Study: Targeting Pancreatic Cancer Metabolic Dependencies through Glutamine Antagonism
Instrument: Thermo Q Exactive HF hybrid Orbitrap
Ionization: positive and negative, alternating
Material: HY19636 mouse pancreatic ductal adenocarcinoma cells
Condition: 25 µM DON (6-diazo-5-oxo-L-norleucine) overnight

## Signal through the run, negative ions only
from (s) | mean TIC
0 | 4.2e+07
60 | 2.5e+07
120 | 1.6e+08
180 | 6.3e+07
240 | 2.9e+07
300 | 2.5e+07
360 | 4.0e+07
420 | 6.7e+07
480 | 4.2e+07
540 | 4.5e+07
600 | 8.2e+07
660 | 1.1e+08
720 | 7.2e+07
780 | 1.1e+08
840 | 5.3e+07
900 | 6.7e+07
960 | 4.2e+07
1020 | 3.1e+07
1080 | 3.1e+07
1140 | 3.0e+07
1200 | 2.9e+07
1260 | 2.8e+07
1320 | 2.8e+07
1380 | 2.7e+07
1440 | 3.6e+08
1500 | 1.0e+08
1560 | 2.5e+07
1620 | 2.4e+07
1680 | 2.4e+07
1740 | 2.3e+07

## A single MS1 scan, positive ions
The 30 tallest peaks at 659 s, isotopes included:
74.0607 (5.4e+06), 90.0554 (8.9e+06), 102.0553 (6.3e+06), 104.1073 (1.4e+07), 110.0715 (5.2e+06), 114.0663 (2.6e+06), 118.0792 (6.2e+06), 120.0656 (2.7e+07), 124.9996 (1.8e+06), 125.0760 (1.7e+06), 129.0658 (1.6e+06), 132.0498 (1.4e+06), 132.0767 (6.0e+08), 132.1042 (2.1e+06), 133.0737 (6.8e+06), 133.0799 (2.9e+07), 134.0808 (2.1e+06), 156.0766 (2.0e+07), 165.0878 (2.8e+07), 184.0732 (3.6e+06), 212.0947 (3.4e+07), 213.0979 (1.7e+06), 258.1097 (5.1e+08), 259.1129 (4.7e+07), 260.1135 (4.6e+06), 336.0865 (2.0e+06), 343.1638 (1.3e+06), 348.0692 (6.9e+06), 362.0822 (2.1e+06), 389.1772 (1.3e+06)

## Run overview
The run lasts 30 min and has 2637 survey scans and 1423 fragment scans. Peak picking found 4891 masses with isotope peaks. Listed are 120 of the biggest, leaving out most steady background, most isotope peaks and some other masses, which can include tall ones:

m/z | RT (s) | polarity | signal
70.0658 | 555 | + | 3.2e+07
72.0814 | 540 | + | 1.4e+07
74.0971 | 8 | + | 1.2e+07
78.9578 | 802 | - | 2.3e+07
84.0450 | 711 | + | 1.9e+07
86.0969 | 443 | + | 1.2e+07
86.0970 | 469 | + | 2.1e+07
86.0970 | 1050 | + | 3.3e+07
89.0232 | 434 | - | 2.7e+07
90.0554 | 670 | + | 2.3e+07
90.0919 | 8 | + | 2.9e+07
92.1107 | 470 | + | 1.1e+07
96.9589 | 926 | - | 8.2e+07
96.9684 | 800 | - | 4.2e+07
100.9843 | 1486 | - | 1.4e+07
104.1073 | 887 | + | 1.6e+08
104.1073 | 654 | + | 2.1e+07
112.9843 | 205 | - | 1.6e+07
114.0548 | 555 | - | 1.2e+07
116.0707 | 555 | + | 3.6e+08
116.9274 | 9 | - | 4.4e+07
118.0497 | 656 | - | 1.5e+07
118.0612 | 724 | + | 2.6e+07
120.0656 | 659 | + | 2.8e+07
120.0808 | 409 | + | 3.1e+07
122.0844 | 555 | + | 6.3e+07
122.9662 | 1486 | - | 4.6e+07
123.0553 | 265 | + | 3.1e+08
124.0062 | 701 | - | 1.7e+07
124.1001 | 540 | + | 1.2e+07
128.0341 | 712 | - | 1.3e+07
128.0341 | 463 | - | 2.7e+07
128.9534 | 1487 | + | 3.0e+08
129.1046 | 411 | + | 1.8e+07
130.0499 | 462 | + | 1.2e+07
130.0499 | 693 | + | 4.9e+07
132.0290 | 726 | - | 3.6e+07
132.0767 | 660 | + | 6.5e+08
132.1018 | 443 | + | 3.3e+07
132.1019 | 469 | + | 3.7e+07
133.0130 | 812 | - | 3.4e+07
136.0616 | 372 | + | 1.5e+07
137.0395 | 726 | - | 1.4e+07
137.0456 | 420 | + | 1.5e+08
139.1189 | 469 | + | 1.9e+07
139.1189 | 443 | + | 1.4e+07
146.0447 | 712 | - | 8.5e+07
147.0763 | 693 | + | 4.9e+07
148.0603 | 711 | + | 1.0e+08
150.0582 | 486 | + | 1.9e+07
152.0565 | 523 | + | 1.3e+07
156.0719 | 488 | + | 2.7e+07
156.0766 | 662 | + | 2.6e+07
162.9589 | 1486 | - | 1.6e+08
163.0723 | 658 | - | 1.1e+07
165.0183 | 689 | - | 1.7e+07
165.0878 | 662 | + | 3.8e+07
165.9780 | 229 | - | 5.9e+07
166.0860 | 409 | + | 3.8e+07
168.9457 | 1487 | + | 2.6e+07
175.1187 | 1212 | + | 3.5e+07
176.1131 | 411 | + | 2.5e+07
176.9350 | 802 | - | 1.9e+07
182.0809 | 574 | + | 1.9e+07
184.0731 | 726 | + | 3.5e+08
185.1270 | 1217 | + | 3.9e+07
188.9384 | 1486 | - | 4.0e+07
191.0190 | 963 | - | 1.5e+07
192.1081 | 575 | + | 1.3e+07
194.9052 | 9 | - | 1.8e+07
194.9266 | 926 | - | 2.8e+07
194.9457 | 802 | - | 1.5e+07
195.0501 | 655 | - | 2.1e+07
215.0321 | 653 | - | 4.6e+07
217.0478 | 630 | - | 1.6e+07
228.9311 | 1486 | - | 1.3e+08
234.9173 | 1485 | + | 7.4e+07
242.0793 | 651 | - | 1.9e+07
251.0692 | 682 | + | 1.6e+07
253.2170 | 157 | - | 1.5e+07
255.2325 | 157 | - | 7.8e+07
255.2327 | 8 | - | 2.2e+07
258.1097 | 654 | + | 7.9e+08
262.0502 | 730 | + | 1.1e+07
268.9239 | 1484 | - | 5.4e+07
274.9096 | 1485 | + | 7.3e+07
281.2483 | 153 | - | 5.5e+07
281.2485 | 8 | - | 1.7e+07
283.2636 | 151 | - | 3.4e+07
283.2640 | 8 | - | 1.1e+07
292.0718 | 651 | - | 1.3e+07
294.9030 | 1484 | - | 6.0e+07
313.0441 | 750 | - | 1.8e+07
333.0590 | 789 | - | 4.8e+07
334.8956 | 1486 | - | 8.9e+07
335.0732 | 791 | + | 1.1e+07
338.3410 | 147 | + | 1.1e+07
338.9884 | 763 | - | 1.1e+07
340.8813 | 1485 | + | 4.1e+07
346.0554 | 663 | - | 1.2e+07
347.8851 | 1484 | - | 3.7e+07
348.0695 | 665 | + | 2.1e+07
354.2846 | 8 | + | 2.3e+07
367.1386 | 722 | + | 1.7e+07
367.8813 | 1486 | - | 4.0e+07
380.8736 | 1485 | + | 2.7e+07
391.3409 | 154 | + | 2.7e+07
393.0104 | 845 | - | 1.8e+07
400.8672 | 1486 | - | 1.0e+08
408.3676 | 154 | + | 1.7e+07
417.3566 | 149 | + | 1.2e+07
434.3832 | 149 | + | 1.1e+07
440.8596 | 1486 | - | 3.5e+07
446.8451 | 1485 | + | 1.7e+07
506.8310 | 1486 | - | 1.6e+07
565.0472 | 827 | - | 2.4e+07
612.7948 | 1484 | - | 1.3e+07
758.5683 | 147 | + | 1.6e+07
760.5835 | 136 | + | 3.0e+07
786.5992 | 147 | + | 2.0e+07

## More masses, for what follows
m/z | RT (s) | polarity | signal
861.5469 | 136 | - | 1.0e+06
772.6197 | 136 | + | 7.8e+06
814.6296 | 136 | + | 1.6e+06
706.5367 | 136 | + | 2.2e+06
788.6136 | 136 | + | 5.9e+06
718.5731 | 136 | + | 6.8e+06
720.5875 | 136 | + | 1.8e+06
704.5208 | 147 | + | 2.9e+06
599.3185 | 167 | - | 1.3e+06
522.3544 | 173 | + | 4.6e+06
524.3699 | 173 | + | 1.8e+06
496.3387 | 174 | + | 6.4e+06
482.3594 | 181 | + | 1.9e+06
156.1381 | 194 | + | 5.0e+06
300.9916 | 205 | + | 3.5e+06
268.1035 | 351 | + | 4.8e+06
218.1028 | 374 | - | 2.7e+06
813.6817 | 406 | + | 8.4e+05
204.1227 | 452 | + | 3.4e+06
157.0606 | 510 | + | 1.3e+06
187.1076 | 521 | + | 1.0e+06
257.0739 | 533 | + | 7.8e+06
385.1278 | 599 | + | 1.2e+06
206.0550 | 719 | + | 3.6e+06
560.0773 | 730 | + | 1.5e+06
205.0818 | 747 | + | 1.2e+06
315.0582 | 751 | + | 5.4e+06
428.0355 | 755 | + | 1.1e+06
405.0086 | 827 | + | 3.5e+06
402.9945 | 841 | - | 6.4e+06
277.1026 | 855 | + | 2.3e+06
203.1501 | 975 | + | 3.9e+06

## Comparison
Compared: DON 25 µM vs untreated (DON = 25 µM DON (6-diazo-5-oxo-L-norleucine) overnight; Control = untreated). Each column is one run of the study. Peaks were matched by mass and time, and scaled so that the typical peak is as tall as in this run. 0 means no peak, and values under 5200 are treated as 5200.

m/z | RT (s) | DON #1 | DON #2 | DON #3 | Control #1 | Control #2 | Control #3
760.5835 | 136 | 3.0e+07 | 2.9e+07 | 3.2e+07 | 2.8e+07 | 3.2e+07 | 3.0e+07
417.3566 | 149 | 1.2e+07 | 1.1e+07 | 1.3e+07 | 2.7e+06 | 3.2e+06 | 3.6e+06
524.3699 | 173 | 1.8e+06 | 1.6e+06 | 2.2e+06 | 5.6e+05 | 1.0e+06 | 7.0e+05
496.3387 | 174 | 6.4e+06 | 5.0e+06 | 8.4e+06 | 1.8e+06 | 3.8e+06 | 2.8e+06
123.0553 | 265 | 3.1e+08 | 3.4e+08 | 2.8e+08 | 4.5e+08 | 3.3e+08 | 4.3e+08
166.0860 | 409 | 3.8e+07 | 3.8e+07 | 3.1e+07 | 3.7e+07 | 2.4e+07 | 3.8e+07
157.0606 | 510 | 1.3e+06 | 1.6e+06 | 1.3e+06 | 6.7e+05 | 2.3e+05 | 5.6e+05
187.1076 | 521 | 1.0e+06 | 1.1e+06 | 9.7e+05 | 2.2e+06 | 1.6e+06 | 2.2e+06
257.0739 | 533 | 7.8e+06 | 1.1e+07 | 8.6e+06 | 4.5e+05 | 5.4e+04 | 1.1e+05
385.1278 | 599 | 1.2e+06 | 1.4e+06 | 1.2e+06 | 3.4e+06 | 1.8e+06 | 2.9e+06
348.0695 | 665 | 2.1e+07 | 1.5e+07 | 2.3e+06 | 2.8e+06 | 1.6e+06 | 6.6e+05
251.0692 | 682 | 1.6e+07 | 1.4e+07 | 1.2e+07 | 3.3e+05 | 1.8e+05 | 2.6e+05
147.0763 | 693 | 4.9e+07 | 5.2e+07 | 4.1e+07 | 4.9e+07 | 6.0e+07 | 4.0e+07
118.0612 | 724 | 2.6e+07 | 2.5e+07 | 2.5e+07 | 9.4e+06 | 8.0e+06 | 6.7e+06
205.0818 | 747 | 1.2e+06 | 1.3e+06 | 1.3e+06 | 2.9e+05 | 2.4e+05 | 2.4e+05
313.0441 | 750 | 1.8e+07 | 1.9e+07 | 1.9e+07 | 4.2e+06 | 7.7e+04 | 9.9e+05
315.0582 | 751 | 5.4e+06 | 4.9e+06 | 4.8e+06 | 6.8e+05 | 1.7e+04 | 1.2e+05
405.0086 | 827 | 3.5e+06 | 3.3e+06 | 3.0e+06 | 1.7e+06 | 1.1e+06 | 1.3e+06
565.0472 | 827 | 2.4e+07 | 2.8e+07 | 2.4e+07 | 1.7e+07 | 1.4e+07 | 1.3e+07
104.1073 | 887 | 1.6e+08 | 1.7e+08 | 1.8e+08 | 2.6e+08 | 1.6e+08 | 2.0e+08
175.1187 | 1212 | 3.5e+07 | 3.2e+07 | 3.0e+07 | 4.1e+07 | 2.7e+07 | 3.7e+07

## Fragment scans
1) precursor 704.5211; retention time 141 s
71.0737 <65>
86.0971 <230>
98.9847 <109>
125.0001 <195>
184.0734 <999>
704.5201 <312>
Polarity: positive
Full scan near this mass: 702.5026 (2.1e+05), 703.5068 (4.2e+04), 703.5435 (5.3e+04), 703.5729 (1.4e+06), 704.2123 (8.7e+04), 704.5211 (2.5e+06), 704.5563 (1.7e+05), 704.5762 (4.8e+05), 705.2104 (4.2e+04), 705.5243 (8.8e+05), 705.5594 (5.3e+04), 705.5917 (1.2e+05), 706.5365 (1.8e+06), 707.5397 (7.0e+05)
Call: Lipid: PC 30:1 (C38H74NO8P, [M+H]+). Sum composition; the individual chains are not resolved.

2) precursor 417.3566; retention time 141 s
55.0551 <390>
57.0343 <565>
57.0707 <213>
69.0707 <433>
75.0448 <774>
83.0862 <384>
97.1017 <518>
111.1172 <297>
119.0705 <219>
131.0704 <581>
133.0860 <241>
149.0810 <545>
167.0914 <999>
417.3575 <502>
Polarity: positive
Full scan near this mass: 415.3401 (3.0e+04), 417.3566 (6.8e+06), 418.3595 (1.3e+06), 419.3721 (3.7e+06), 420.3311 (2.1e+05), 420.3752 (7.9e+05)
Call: Ion C24H49O5+, likely [M+H]+ of C24H48O5; structure open. Likely class: Glycerolipids.
Candidates for C24H48O5 [M+H]+, with the chance of each:
- 44% CCCCCCCCC=CCCCCCCCCOCC(O)COCC(O)CO
- 12% CCCCCCCCC=CCCCCCCCCOC(CO)COCC(O)CO
- 44% none of these

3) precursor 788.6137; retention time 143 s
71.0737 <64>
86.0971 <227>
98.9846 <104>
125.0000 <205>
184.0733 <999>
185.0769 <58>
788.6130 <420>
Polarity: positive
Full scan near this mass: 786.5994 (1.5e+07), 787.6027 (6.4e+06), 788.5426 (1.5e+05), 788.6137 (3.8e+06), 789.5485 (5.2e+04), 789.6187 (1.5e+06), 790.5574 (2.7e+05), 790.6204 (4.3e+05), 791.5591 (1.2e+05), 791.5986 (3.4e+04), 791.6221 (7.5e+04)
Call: phosphatidylcholine; PC 36:1; C44H86NO8P; [M+H]+.

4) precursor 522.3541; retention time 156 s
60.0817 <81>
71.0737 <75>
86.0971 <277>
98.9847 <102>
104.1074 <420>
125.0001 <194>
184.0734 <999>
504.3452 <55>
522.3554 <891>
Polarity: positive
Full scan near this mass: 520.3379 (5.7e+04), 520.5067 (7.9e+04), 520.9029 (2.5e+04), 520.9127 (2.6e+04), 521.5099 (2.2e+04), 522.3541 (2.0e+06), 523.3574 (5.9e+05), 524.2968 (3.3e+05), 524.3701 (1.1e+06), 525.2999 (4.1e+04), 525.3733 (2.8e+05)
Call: Lipid: LPC 18:1 (C26H52NO7P, [M+H]+).

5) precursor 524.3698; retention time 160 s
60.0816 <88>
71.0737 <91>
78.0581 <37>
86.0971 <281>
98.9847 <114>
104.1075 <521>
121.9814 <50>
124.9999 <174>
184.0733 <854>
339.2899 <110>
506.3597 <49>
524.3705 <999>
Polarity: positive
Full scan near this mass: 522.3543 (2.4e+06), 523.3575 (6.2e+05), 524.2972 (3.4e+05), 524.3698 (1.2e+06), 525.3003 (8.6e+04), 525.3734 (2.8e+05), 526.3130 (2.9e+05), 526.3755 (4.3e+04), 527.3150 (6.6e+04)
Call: LPC 18:0, C26H54NO7P, [M+H]+; lysophosphatidylcholine by its class-specific fragments.

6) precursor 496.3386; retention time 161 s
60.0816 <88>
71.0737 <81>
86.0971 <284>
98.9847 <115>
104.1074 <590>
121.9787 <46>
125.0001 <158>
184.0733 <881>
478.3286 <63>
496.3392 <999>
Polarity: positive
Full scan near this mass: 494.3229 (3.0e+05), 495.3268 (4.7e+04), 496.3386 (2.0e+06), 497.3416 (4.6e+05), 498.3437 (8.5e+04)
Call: Fragments are those of a lysophosphatidylcholine. Mass fits LPC 16:0, C24H50NO7P, as [M+H]+.

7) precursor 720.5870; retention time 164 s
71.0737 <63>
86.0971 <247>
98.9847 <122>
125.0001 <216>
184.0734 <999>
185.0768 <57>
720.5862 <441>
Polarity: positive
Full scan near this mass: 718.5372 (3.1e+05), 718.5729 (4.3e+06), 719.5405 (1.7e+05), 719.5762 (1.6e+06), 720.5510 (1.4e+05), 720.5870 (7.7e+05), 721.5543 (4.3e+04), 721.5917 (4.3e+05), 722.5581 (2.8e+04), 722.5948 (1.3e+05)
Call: Level 3: PC O-32:0 | C40H82NO7P | [M+H]+. Only the total of carbons and double bonds is known.

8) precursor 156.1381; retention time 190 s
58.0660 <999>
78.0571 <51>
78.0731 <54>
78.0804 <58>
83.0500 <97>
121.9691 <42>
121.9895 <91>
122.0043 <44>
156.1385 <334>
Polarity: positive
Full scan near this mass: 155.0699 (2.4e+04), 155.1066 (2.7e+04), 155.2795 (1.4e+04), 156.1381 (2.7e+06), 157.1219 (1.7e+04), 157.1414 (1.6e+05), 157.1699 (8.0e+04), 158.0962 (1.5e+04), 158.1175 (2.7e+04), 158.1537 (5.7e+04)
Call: [M+H]+ of C9H17NO; best candidate, uncertain: Triacetonamine, CC1(C)CC(=O)CC(C)(C)N1. A better scan would help confirm this.
Candidates for C9H17NO [M+H]+, with the chance of each:
- 58% Triacetonamine, CC1(C)CC(=O)CC(C)(C)N1
- 6% 6-amino-2,6-dimethylhept-2-en-4-one, CC(C)=CC(=O)CC(C)(C)N
- 3% 6-amino-2-methyloct-2-en-4-one, CCC(N)CC(=O)C=C(C)C
- 33% none of these

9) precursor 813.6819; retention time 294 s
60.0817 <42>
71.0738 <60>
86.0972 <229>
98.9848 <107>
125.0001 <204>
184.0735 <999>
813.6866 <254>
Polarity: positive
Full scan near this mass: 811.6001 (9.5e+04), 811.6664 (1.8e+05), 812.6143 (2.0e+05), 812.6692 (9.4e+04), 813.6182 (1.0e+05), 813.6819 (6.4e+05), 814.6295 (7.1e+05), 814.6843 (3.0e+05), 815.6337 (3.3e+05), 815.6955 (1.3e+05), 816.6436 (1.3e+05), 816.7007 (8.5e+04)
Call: sphingomyelin; SM 42:2;O2; C47H93N2O6P; [M+H]+.

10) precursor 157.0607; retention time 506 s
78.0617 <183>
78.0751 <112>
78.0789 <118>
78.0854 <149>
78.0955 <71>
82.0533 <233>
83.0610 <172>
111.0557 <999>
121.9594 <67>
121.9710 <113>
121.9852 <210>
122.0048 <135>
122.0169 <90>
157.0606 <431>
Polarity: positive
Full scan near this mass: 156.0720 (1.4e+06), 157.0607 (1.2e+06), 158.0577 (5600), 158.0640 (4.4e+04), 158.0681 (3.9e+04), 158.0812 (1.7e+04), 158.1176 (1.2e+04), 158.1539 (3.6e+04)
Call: Precursor loses CH2O2 to 111.0557, C2H2O3 to 83.0610. Ion C6H9N2O3+, likely [M+H]+ of C6H8N2O3; structure open.
Candidates for C6H8N2O3 [M+H]+, with the chance of each:
- 32% O=C(O)C(O)Cc1c[nH]cn1
- 7% Imidazol-4-one-5-propionic acid, O=C(O)CCC1N=CNC1=O
- 61% none of these

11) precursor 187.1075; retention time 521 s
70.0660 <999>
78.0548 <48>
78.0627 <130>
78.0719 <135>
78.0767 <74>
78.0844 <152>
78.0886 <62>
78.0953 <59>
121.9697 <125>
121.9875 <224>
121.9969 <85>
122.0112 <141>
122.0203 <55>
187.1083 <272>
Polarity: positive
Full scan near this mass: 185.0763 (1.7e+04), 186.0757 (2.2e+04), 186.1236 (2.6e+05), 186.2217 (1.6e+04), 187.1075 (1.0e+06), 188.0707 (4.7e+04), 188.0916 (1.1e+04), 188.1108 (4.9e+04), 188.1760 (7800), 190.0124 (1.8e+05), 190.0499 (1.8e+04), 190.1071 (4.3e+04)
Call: Ion C8H15N2O3+, likely [M+H]+ of C8H14N2O3; structure open. A better scan would help confirm this.

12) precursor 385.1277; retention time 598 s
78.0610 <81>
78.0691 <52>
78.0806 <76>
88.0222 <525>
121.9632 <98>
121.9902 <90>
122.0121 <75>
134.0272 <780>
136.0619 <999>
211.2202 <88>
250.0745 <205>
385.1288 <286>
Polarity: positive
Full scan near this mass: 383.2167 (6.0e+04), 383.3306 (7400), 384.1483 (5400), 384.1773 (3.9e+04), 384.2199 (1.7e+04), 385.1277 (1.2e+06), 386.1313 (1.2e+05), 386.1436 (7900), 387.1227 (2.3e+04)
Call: Likely S-adenosylhomocysteine, Nc1ncnc2c1ncn2C1OC(CSCCC(N)C(=O)O)C(O)C1O (C14H20N6O5S, [M+H]+).
Candidates for C14H20N6O5S [M+H]+, with the chance of each:
- 88% S-adenosylhomocysteine, Nc1ncnc2c1ncn2C1OC(CSCCC(N)C(=O)O)C(O)C1O
- 12% none of these

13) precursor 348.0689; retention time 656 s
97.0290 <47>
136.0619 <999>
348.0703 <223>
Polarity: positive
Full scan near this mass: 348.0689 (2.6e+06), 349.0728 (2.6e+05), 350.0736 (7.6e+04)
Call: Likely adenosine 5'-monophosphate, Nc1ncnc2c1ncn2C1OC(COP(=O)(O)O)C(O)C1O (C10H14N5O7P, [M+H]+). Likely class: Purine nucleotides.
Candidates for C10H14N5O7P [M+H]+, with the chance of each:
- 77% adenosine 5'-monophosphate, Nc1ncnc2c1ncn2C1OC(COP(=O)(O)O)C(O)C1O
- 4% 2'-Adenylic acid, Nc1ncnc2c1ncn2C1OC(CO)C(O)C1OP(=O)(O)O
- 3% 3'-AMP, Nc1ncnc2c1ncn2C1OC(CO)C(OP(=O)(O)O)C1O
- 16% none of these

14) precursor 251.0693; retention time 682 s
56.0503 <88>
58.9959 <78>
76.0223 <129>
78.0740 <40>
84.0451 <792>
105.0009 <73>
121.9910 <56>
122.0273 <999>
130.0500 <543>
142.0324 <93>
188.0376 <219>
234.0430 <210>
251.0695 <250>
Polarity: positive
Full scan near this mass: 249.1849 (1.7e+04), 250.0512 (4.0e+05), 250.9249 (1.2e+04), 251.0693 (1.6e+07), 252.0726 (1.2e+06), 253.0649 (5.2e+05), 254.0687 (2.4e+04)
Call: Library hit: gamma-Glutamylcysteine; C8H14N2O5S; [M+H]+; NC(CCC(=O)NC(CS)C(=O)O)C(=O)O.

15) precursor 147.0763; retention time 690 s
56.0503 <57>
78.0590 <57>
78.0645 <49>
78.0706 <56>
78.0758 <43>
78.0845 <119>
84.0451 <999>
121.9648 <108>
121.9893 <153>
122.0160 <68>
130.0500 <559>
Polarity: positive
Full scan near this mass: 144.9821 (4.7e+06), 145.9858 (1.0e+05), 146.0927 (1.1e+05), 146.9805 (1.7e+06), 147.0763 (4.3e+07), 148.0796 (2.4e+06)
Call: Precursor loses NH3 to 130.0500. Likely Glutamine, NC(=O)CCC(N)C(=O)O (C5H10N2O3, [M+H]+). Likely class: Carboxylic acids and derivatives. A better scan would help confirm this.
Candidates for C5H10N2O3 [M+H]+, with the chance of each:
- 85% Glutamine, NC(=O)CCC(N)C(=O)O
- 15% none of these

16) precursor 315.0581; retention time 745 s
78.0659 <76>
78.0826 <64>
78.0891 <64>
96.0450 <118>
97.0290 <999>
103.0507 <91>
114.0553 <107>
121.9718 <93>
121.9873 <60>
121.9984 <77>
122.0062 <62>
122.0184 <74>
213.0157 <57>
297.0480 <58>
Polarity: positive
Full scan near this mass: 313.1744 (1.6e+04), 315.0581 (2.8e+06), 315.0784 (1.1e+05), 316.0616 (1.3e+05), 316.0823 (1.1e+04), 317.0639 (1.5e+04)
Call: Ion C8H16N2O9P+, likely [M+H]+ of C8H15N2O9P; structure open.
Candidates for C8H15N2O9P [M+H]+, with the chance of each:
- 55% Phosphoribosyl-N-formylglycineamide, O=CNCC(=O)NC1OC(COP(=O)(O)O)C(O)C1O
- 4% O=CNCC(=O)NC1OCC(O)C(O)C1OP(=O)(O)O
- 4% NC(=O)CN(C=O)C1OC(CO)C(O)C1OP(=O)(O)O
- 37% none of these

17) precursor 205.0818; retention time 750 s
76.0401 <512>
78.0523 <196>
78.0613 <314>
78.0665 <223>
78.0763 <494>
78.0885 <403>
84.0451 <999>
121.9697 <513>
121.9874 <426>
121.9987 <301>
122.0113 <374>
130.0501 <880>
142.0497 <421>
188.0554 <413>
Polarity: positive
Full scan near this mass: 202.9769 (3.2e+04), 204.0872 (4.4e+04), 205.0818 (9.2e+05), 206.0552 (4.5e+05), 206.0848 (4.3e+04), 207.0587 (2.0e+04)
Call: Precursor loses NH3 to 188.0554, C2H5NO2 to 130.0501, C5H7NO3 to 76.0401. [M+H]+ of C7H12N2O5; best candidate, uncertain: Glutamylglycine, NC(CCC(=O)NCC(=O)O)C(=O)O.
Candidates for C7H12N2O5 [M+H]+, with the chance of each:
- 70% Glutamylglycine, NC(CCC(=O)NCC(=O)O)C(=O)O
- 10% glycyl-glutamate, NCC(=O)NC(CCC(=O)O)C(=O)O
- 20% none of these

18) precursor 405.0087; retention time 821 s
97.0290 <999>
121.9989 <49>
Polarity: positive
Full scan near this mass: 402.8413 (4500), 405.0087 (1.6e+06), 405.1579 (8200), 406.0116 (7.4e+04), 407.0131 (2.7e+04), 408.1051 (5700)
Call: Uridine 5'-diphosphate, O=c1ccn(C2OC(COP(=O)(O)OP(=O)(O)O)C(O)C2O)c(=O)[nH]1 or a close isomer (C9H14N2O12P2, [M+H]+).

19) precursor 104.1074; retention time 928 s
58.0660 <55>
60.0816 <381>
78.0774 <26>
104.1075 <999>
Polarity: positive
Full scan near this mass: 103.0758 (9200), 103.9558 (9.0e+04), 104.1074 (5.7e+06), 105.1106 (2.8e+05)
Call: Precursor loses C2H6O to 58.0660. [M]+ of C5H14NO; best candidate, uncertain: Choline, C[N+](C)(C)CCO.
Candidates for C5H14NO [M]+, with the chance of each:
- 53% Choline, C[N+](C)(C)CCO
- 47% none of these

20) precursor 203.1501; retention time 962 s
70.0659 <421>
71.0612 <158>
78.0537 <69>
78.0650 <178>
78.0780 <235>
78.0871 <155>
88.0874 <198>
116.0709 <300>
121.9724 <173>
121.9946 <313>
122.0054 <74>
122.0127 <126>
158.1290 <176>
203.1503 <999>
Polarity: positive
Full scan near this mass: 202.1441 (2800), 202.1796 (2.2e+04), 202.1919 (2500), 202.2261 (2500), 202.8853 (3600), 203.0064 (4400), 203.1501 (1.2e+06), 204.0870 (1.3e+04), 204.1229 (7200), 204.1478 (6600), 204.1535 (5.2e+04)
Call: Precursor loses CH3NO to 158.1290. Tentatively Symmetric dimethylarginine, CN=C(NC)NCCCC(N)C(=O)O or a related isomer (C8H18N4O2, [M+H]+).

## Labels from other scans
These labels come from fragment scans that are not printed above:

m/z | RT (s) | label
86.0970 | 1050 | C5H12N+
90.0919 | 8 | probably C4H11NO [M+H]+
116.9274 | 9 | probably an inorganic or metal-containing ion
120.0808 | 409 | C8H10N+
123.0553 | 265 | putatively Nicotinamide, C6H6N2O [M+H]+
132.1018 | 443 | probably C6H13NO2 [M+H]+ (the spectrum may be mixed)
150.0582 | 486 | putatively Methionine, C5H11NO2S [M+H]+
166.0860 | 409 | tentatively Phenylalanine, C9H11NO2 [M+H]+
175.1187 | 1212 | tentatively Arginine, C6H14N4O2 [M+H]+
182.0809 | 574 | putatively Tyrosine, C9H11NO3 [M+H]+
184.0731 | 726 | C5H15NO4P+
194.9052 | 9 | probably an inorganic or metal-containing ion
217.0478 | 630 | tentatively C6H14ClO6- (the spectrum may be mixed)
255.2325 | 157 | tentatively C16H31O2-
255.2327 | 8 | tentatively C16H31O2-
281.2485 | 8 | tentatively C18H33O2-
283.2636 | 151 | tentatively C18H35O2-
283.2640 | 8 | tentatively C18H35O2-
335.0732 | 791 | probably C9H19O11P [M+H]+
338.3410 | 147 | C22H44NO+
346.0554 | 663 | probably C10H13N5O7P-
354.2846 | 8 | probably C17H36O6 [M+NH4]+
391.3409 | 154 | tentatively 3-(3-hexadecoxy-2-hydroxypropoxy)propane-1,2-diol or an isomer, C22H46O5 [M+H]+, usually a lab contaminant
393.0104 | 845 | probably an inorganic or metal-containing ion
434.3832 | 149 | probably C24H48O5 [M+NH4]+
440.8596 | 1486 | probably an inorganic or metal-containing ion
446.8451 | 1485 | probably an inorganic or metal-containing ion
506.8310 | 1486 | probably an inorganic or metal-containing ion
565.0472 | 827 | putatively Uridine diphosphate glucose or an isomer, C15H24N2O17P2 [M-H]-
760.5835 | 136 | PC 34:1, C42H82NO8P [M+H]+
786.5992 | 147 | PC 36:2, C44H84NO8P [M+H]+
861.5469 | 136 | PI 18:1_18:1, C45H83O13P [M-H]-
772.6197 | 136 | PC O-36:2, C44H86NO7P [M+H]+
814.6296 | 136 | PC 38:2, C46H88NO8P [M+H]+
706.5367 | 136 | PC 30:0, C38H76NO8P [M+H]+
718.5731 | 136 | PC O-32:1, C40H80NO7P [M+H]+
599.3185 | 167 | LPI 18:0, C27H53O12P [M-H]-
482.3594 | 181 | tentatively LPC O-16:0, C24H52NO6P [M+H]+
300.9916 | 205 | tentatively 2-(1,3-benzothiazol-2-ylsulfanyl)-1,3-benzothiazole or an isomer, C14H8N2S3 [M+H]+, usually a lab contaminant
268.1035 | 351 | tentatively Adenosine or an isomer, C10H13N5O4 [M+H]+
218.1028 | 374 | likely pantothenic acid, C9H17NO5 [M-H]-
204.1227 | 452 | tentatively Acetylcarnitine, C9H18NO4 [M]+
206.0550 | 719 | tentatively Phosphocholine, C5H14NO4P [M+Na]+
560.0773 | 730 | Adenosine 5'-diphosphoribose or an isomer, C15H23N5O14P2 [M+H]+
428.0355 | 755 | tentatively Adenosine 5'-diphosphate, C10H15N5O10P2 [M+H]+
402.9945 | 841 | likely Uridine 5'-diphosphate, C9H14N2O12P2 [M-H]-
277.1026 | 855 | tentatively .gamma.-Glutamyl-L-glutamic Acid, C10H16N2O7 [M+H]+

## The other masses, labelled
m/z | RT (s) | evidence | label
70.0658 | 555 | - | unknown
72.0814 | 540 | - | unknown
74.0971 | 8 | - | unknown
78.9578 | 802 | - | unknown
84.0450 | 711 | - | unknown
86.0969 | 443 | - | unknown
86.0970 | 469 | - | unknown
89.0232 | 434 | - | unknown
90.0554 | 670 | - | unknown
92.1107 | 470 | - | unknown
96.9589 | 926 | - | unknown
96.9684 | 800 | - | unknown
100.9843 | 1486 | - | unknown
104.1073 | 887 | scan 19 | tentatively Choline, C5H14NO [M]+
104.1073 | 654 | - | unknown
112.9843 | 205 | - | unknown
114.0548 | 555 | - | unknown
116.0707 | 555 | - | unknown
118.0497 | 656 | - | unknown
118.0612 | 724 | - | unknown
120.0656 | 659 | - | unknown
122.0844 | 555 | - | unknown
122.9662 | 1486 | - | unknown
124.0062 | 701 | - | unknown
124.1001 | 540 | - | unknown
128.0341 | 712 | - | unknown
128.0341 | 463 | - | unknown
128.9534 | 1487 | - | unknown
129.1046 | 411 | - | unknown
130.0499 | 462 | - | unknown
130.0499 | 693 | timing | probably [M+H-NH3]+ of the molecule that gives 147.0763 (likely Glutamine)
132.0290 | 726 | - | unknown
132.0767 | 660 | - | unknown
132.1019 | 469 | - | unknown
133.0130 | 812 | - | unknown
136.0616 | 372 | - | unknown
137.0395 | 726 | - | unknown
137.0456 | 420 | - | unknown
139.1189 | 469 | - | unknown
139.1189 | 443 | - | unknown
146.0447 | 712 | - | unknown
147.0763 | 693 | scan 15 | likely Glutamine, C5H10N2O3 [M+H]+
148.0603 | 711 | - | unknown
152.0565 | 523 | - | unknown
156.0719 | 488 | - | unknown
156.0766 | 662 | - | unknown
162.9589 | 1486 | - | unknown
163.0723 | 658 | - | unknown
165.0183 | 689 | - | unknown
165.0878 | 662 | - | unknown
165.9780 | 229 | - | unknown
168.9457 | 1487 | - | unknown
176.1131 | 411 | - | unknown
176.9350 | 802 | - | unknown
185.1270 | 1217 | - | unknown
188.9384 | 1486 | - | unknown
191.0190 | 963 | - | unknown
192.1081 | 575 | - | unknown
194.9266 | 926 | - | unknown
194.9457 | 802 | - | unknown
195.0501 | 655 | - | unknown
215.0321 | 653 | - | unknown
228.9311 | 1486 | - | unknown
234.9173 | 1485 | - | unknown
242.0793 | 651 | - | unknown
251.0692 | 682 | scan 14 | putatively gamma-Glutamylcysteine, C8H14N2O5S [M+H]+
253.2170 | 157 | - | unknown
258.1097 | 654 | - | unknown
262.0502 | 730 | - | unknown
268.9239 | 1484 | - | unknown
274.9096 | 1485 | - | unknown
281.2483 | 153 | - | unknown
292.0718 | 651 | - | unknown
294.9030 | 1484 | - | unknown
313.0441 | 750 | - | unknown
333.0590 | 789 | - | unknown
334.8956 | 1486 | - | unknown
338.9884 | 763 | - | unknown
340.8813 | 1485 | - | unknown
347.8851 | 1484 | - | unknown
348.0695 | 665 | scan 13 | likely adenosine 5'-monophosphate, C10H14N5O7P [M+H]+
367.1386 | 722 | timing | probably [2M+H]+ of the molecule that gives 206.0550 (tentatively Phosphocholine)
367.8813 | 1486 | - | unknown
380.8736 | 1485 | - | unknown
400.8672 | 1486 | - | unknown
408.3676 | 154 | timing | probably [M+NH4]+ of the molecule that gives 391.3409 (C22H46O5), usually a lab contaminant
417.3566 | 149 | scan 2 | probably C24H48O5 [M+H]+
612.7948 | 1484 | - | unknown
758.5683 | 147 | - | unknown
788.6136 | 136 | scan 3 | PC 36:1, C44H86NO8P [M+H]+
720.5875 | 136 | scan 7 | PC O-32:0, C40H82NO7P [M+H]+
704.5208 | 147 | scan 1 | PC 30:1, C38H74NO8P [M+H]+
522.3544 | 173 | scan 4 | LPC 18:1, C26H52NO7P [M+H]+
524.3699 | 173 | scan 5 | LPC 18:0, C26H54NO7P [M+H]+
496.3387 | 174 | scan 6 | LPC 16:0, C24H50NO7P [M+H]+
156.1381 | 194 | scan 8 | tentatively Triacetonamine, C9H17NO [M+H]+, usually a lab contaminant
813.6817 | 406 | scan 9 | SM 42:2;O2, C47H93N2O6P [M+H]+
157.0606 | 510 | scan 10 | probably C6H8N2O3 [M+H]+
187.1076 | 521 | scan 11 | probably C8H14N2O3 [M+H]+
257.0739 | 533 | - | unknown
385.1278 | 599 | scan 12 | likely S-adenosylhomocysteine, C14H20N6O5S [M+H]+
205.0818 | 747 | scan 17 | tentatively Glutamylglycine, C7H12N2O5 [M+H]+
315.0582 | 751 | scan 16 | probably C8H15N2O9P [M+H]+
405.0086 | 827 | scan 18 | Uridine 5'-diphosphate or an isomer, C9H14N2O12P2 [M+H]+
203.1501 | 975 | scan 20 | tentatively Symmetric dimethylarginine or an isomer, C8H18N4O2 [M+H]+

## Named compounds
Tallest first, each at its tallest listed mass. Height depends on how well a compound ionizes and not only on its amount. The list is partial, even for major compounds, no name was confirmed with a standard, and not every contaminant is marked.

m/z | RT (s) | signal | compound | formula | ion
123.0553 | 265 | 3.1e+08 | putatively Nicotinamide | C6H6N2O | [M+H]+
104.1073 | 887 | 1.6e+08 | tentatively Choline | C5H14NO | [M]+
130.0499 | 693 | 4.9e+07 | likely Glutamine | C5H10N2O3 | probably [M+H-NH3]+
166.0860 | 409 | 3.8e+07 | tentatively Phenylalanine | C9H11NO2 | [M+H]+
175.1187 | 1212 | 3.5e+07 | tentatively Arginine | C6H14N4O2 | [M+H]+
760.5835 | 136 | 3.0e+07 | PC 34:1 | C42H82NO8P | [M+H]+
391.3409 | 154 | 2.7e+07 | tentatively 3-(3-hexadecoxy-2-hydroxypropoxy)propane-1,2-diol or an isomer, usually a lab contaminant | C22H46O5 | [M+H]+
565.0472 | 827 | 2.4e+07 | putatively Uridine diphosphate glucose or an isomer | C15H24N2O17P2 | [M-H]-
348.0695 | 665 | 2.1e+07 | likely adenosine 5'-monophosphate | C10H14N5O7P | [M+H]+
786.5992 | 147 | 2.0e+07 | PC 36:2 | C44H84NO8P | [M+H]+
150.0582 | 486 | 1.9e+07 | putatively Methionine | C5H11NO2S | [M+H]+
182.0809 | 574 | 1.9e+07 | putatively Tyrosine | C9H11NO3 | [M+H]+
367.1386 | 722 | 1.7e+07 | tentatively Phosphocholine | C5H14NO4P | probably [2M+H]+
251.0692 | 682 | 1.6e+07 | putatively gamma-Glutamylcysteine | C8H14N2O5S | [M+H]+
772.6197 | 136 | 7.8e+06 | PC O-36:2 | C44H86NO7P | [M+H]+
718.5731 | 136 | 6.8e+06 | PC O-32:1 | C40H80NO7P | [M+H]+
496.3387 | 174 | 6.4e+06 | LPC 16:0 | C24H50NO7P | [M+H]+
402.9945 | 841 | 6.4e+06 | likely Uridine 5'-diphosphate | C9H14N2O12P2 | [M-H]-
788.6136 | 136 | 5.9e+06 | PC 36:1 | C44H86NO8P | [M+H]+
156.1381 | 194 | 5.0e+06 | tentatively Triacetonamine, usually a lab contaminant | C9H17NO | [M+H]+
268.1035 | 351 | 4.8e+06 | tentatively Adenosine or an isomer | C10H13N5O4 | [M+H]+
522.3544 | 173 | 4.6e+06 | LPC 18:1 | C26H52NO7P | [M+H]+
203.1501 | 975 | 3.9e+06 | tentatively Symmetric dimethylarginine or an isomer | C8H18N4O2 | [M+H]+
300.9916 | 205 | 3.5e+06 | tentatively 2-(1,3-benzothiazol-2-ylsulfanyl)-1,3-benzothiazole or an isomer, usually a lab contaminant | C14H8N2S3 | [M+H]+
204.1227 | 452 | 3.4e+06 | tentatively Acetylcarnitine | C9H18NO4 | [M]+
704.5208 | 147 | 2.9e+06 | PC 30:1 | C38H74NO8P | [M+H]+
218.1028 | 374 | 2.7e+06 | likely pantothenic acid | C9H17NO5 | [M-H]-
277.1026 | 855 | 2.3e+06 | tentatively .gamma.-Glutamyl-L-glutamic Acid | C10H16N2O7 | [M+H]+
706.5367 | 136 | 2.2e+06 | PC 30:0 | C38H76NO8P | [M+H]+
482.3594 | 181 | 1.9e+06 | tentatively LPC O-16:0 | C24H52NO6P | [M+H]+
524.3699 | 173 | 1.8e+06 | LPC 18:0 | C26H54NO7P | [M+H]+
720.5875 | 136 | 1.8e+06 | PC O-32:0 | C40H82NO7P | [M+H]+
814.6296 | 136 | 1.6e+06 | PC 38:2 | C46H88NO8P | [M+H]+
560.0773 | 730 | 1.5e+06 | Adenosine 5'-diphosphoribose or an isomer | C15H23N5O14P2 | [M+H]+
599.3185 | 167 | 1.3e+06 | LPI 18:0 | C27H53O12P | [M-H]-
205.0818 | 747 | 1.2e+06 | tentatively Glutamylglycine | C7H12N2O5 | [M+H]+
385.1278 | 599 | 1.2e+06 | likely S-adenosylhomocysteine | C14H20N6O5S | [M+H]+
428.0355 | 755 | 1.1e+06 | tentatively Adenosine 5'-diphosphate | C10H15N5O10P2 | [M+H]+
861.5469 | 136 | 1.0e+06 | PI 18:1_18:1 | C45H83O13P | [M-H]-
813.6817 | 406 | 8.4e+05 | SM 42:2;O2 | C47H93N2O6P | [M+H]+

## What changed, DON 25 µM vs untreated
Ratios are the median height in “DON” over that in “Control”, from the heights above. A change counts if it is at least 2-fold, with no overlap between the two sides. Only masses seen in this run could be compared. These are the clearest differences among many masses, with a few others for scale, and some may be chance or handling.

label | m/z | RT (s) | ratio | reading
unknown | 257.0739 | 533 | 78 | higher in DON
putatively gamma-Glutamylcysteine, C8H14N2O5S [M+H]+ | 251.0692 | 682 | 54 | higher in DON
probably C8H15N2O9P [M+H]+ | 315.0582 | 751 | 41 | higher in DON
unknown | 313.0441 | 750 | 19 | higher in DON
likely adenosine 5'-monophosphate, C10H14N5O7P [M+H]+ | 348.0695 | 665 | 9.4 | no clear change
tentatively Glutamylglycine, C7H12N2O5 [M+H]+ | 205.0818 | 747 | 5.4 | higher in DON
probably C24H48O5 [M+H]+ | 417.3566 | 149 | 3.8 | higher in DON
unknown | 118.0612 | 724 | 3.1 | higher in DON
LPC 18:0, C26H54NO7P [M+H]+ | 524.3699 | 173 | 2.6 | higher in DON
Uridine 5'-diphosphate or an isomer, C9H14N2O12P2 [M+H]+ | 405.0086 | 827 | 2.5 | higher in DON
probably C6H8N2O3 [M+H]+ | 157.0606 | 510 | 2.3 | higher in DON
LPC 16:0, C24H50NO7P [M+H]+ | 496.3387 | 174 | 2.3 | higher in DON
putatively Uridine diphosphate glucose or an isomer, C15H24N2O17P2 [M-H]- | 565.0472 | 827 | 1.7 | no clear change
tentatively Phenylalanine, C9H11NO2 [M+H]+ | 166.0860 | 409 | 1 | no clear change
likely Glutamine, C5H10N2O3 [M+H]+ | 147.0763 | 693 | 1 | no clear change
PC 34:1, C42H82NO8P [M+H]+ | 760.5835 | 136 | 1 | no clear change
tentatively Arginine, C6H14N4O2 [M+H]+ | 175.1187 | 1212 | 0.86 | no clear change
tentatively Choline, C5H14NO [M]+ | 104.1073 | 887 | 0.85 | no clear change
putatively Nicotinamide, C6H6N2O [M+H]+ | 123.0553 | 265 | 0.72 | no clear change
probably C8H14N2O3 [M+H]+ | 187.1076 | 521 | 0.45 | lower in DON
likely S-adenosylhomocysteine, C14H20N6O5S [M+H]+ | 385.1278 | 599 | 0.41 | lower in DON

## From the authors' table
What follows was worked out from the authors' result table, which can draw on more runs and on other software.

Title: DON-treated versus untreated mouse HY19636 pancreatic cancer cells: polar metabolites

Mouse HY19636 pancreatic ductal adenocarcinoma cells were treated overnight with 25 µM 6-diazo-5-oxo-L-norleucine (DON) and compared with untreated cells. DON is a glutamine analogue that covalently inactivates glutamine-dependent enzymes. These include glutamine–fructose-6-phosphate amidotransferase (hexosamine pathway), CTP synthase, carbamoyl-phosphate synthetase II, asparagine synthetase and the amidotransferases of purine synthesis. Polar metabolites were measured by HILIC LC-MS.

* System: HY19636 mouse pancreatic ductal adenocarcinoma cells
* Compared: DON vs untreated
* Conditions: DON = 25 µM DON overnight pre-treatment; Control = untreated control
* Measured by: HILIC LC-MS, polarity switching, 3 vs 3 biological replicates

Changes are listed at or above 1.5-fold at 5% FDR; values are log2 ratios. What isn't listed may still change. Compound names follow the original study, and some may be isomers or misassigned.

Of 99 compounds compared, 17 were higher and 23 lower in “DON” than in “Control”.

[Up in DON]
CAR 3:0: +2.2, 3/3 agree; UMP: +2.0, 3/3 agree; Guanidoacetic acid: +1.6, 3/3 agree; CAR 5:0: +1.4, 3/3 agree; UDP: +1.3, 3/3 agree; Carnitine: +1.3, 3/3 agree; ADP: +1.2, 3/3 agree; Proline: +1.1, 3/3 agree; Glycine: +1.0, 3/3 agree; Hypotaurine: +0.9, 3/3 agree; Phosphocreatine: +0.9, 3/3 agree; CAR 4:0: +0.9, 3/3 agree.
S-Adenosylmethionine: +0.7, 3/3 agree; UDP-glucose: +0.7, 3/3 agree; Pantothenic acid: +0.7, 3/3 agree; Glutamic acid: +0.6, 3/3 agree; Taurine: +0.6, 3/3 agree.

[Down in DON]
UDP-N-acetylglucosamine: -4.0, 3/3 agree; Cytidine: -3.0, 3/3 agree; CMP: -2.4, 3/3 agree; Ureidopropionic acid: -1.3, 3/3 agree; Glyceraldehyde 3-phosphate: -1.1, 3/3 agree; N-Acetylmethionine: -1.1, 3/3 agree; Citrulline: -1.1, 3/3 agree; Guanosine: -1.0, 3/3 agree; S-Adenosylhomocysteine: -0.9, 3/3 agree; Phosphoenolpyruvic acid: -0.9, 3/3 agree; Inosine: -0.9, 3/3 agree.
Aminoadipic acid: -0.9, 3/3 agree; Asparagine: -0.8, 3/3 agree; Ribose 5-phosphate: -0.8, 3/3 agree; 3-Phosphoglyceric acid: -0.8, 3/3 agree; Ribose 1-phosphate: -0.8, 3/3 agree; Fructose 1,6-bisphosphate: -0.8, 3/3 agree; Adenine: -0.7, 3/3 agree; cis-Aconitic acid: -0.7, 3/3 agree; Glycerol 3-phosphate: -0.7, 3/3 agree; 5-Phosphoribosylamine: -0.6, 3/3 agree; N-Acetylserine: -0.6, 3/3 agree.

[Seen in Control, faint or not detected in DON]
Orotic acid: 3/3 replicates.

The largest fall is in UDP-N-acetylglucosamine, the end product of the glutamine-dependent hexosamine pathway. CMP and cytidine also fall, which fits blocked CTP synthesis, and asparagine falls as well. Orotic acid, a product of the glutamine-dependent pyrimidine pathway, was detected only in untreated cells, while several short-chain acylcarnitines and UMP rise.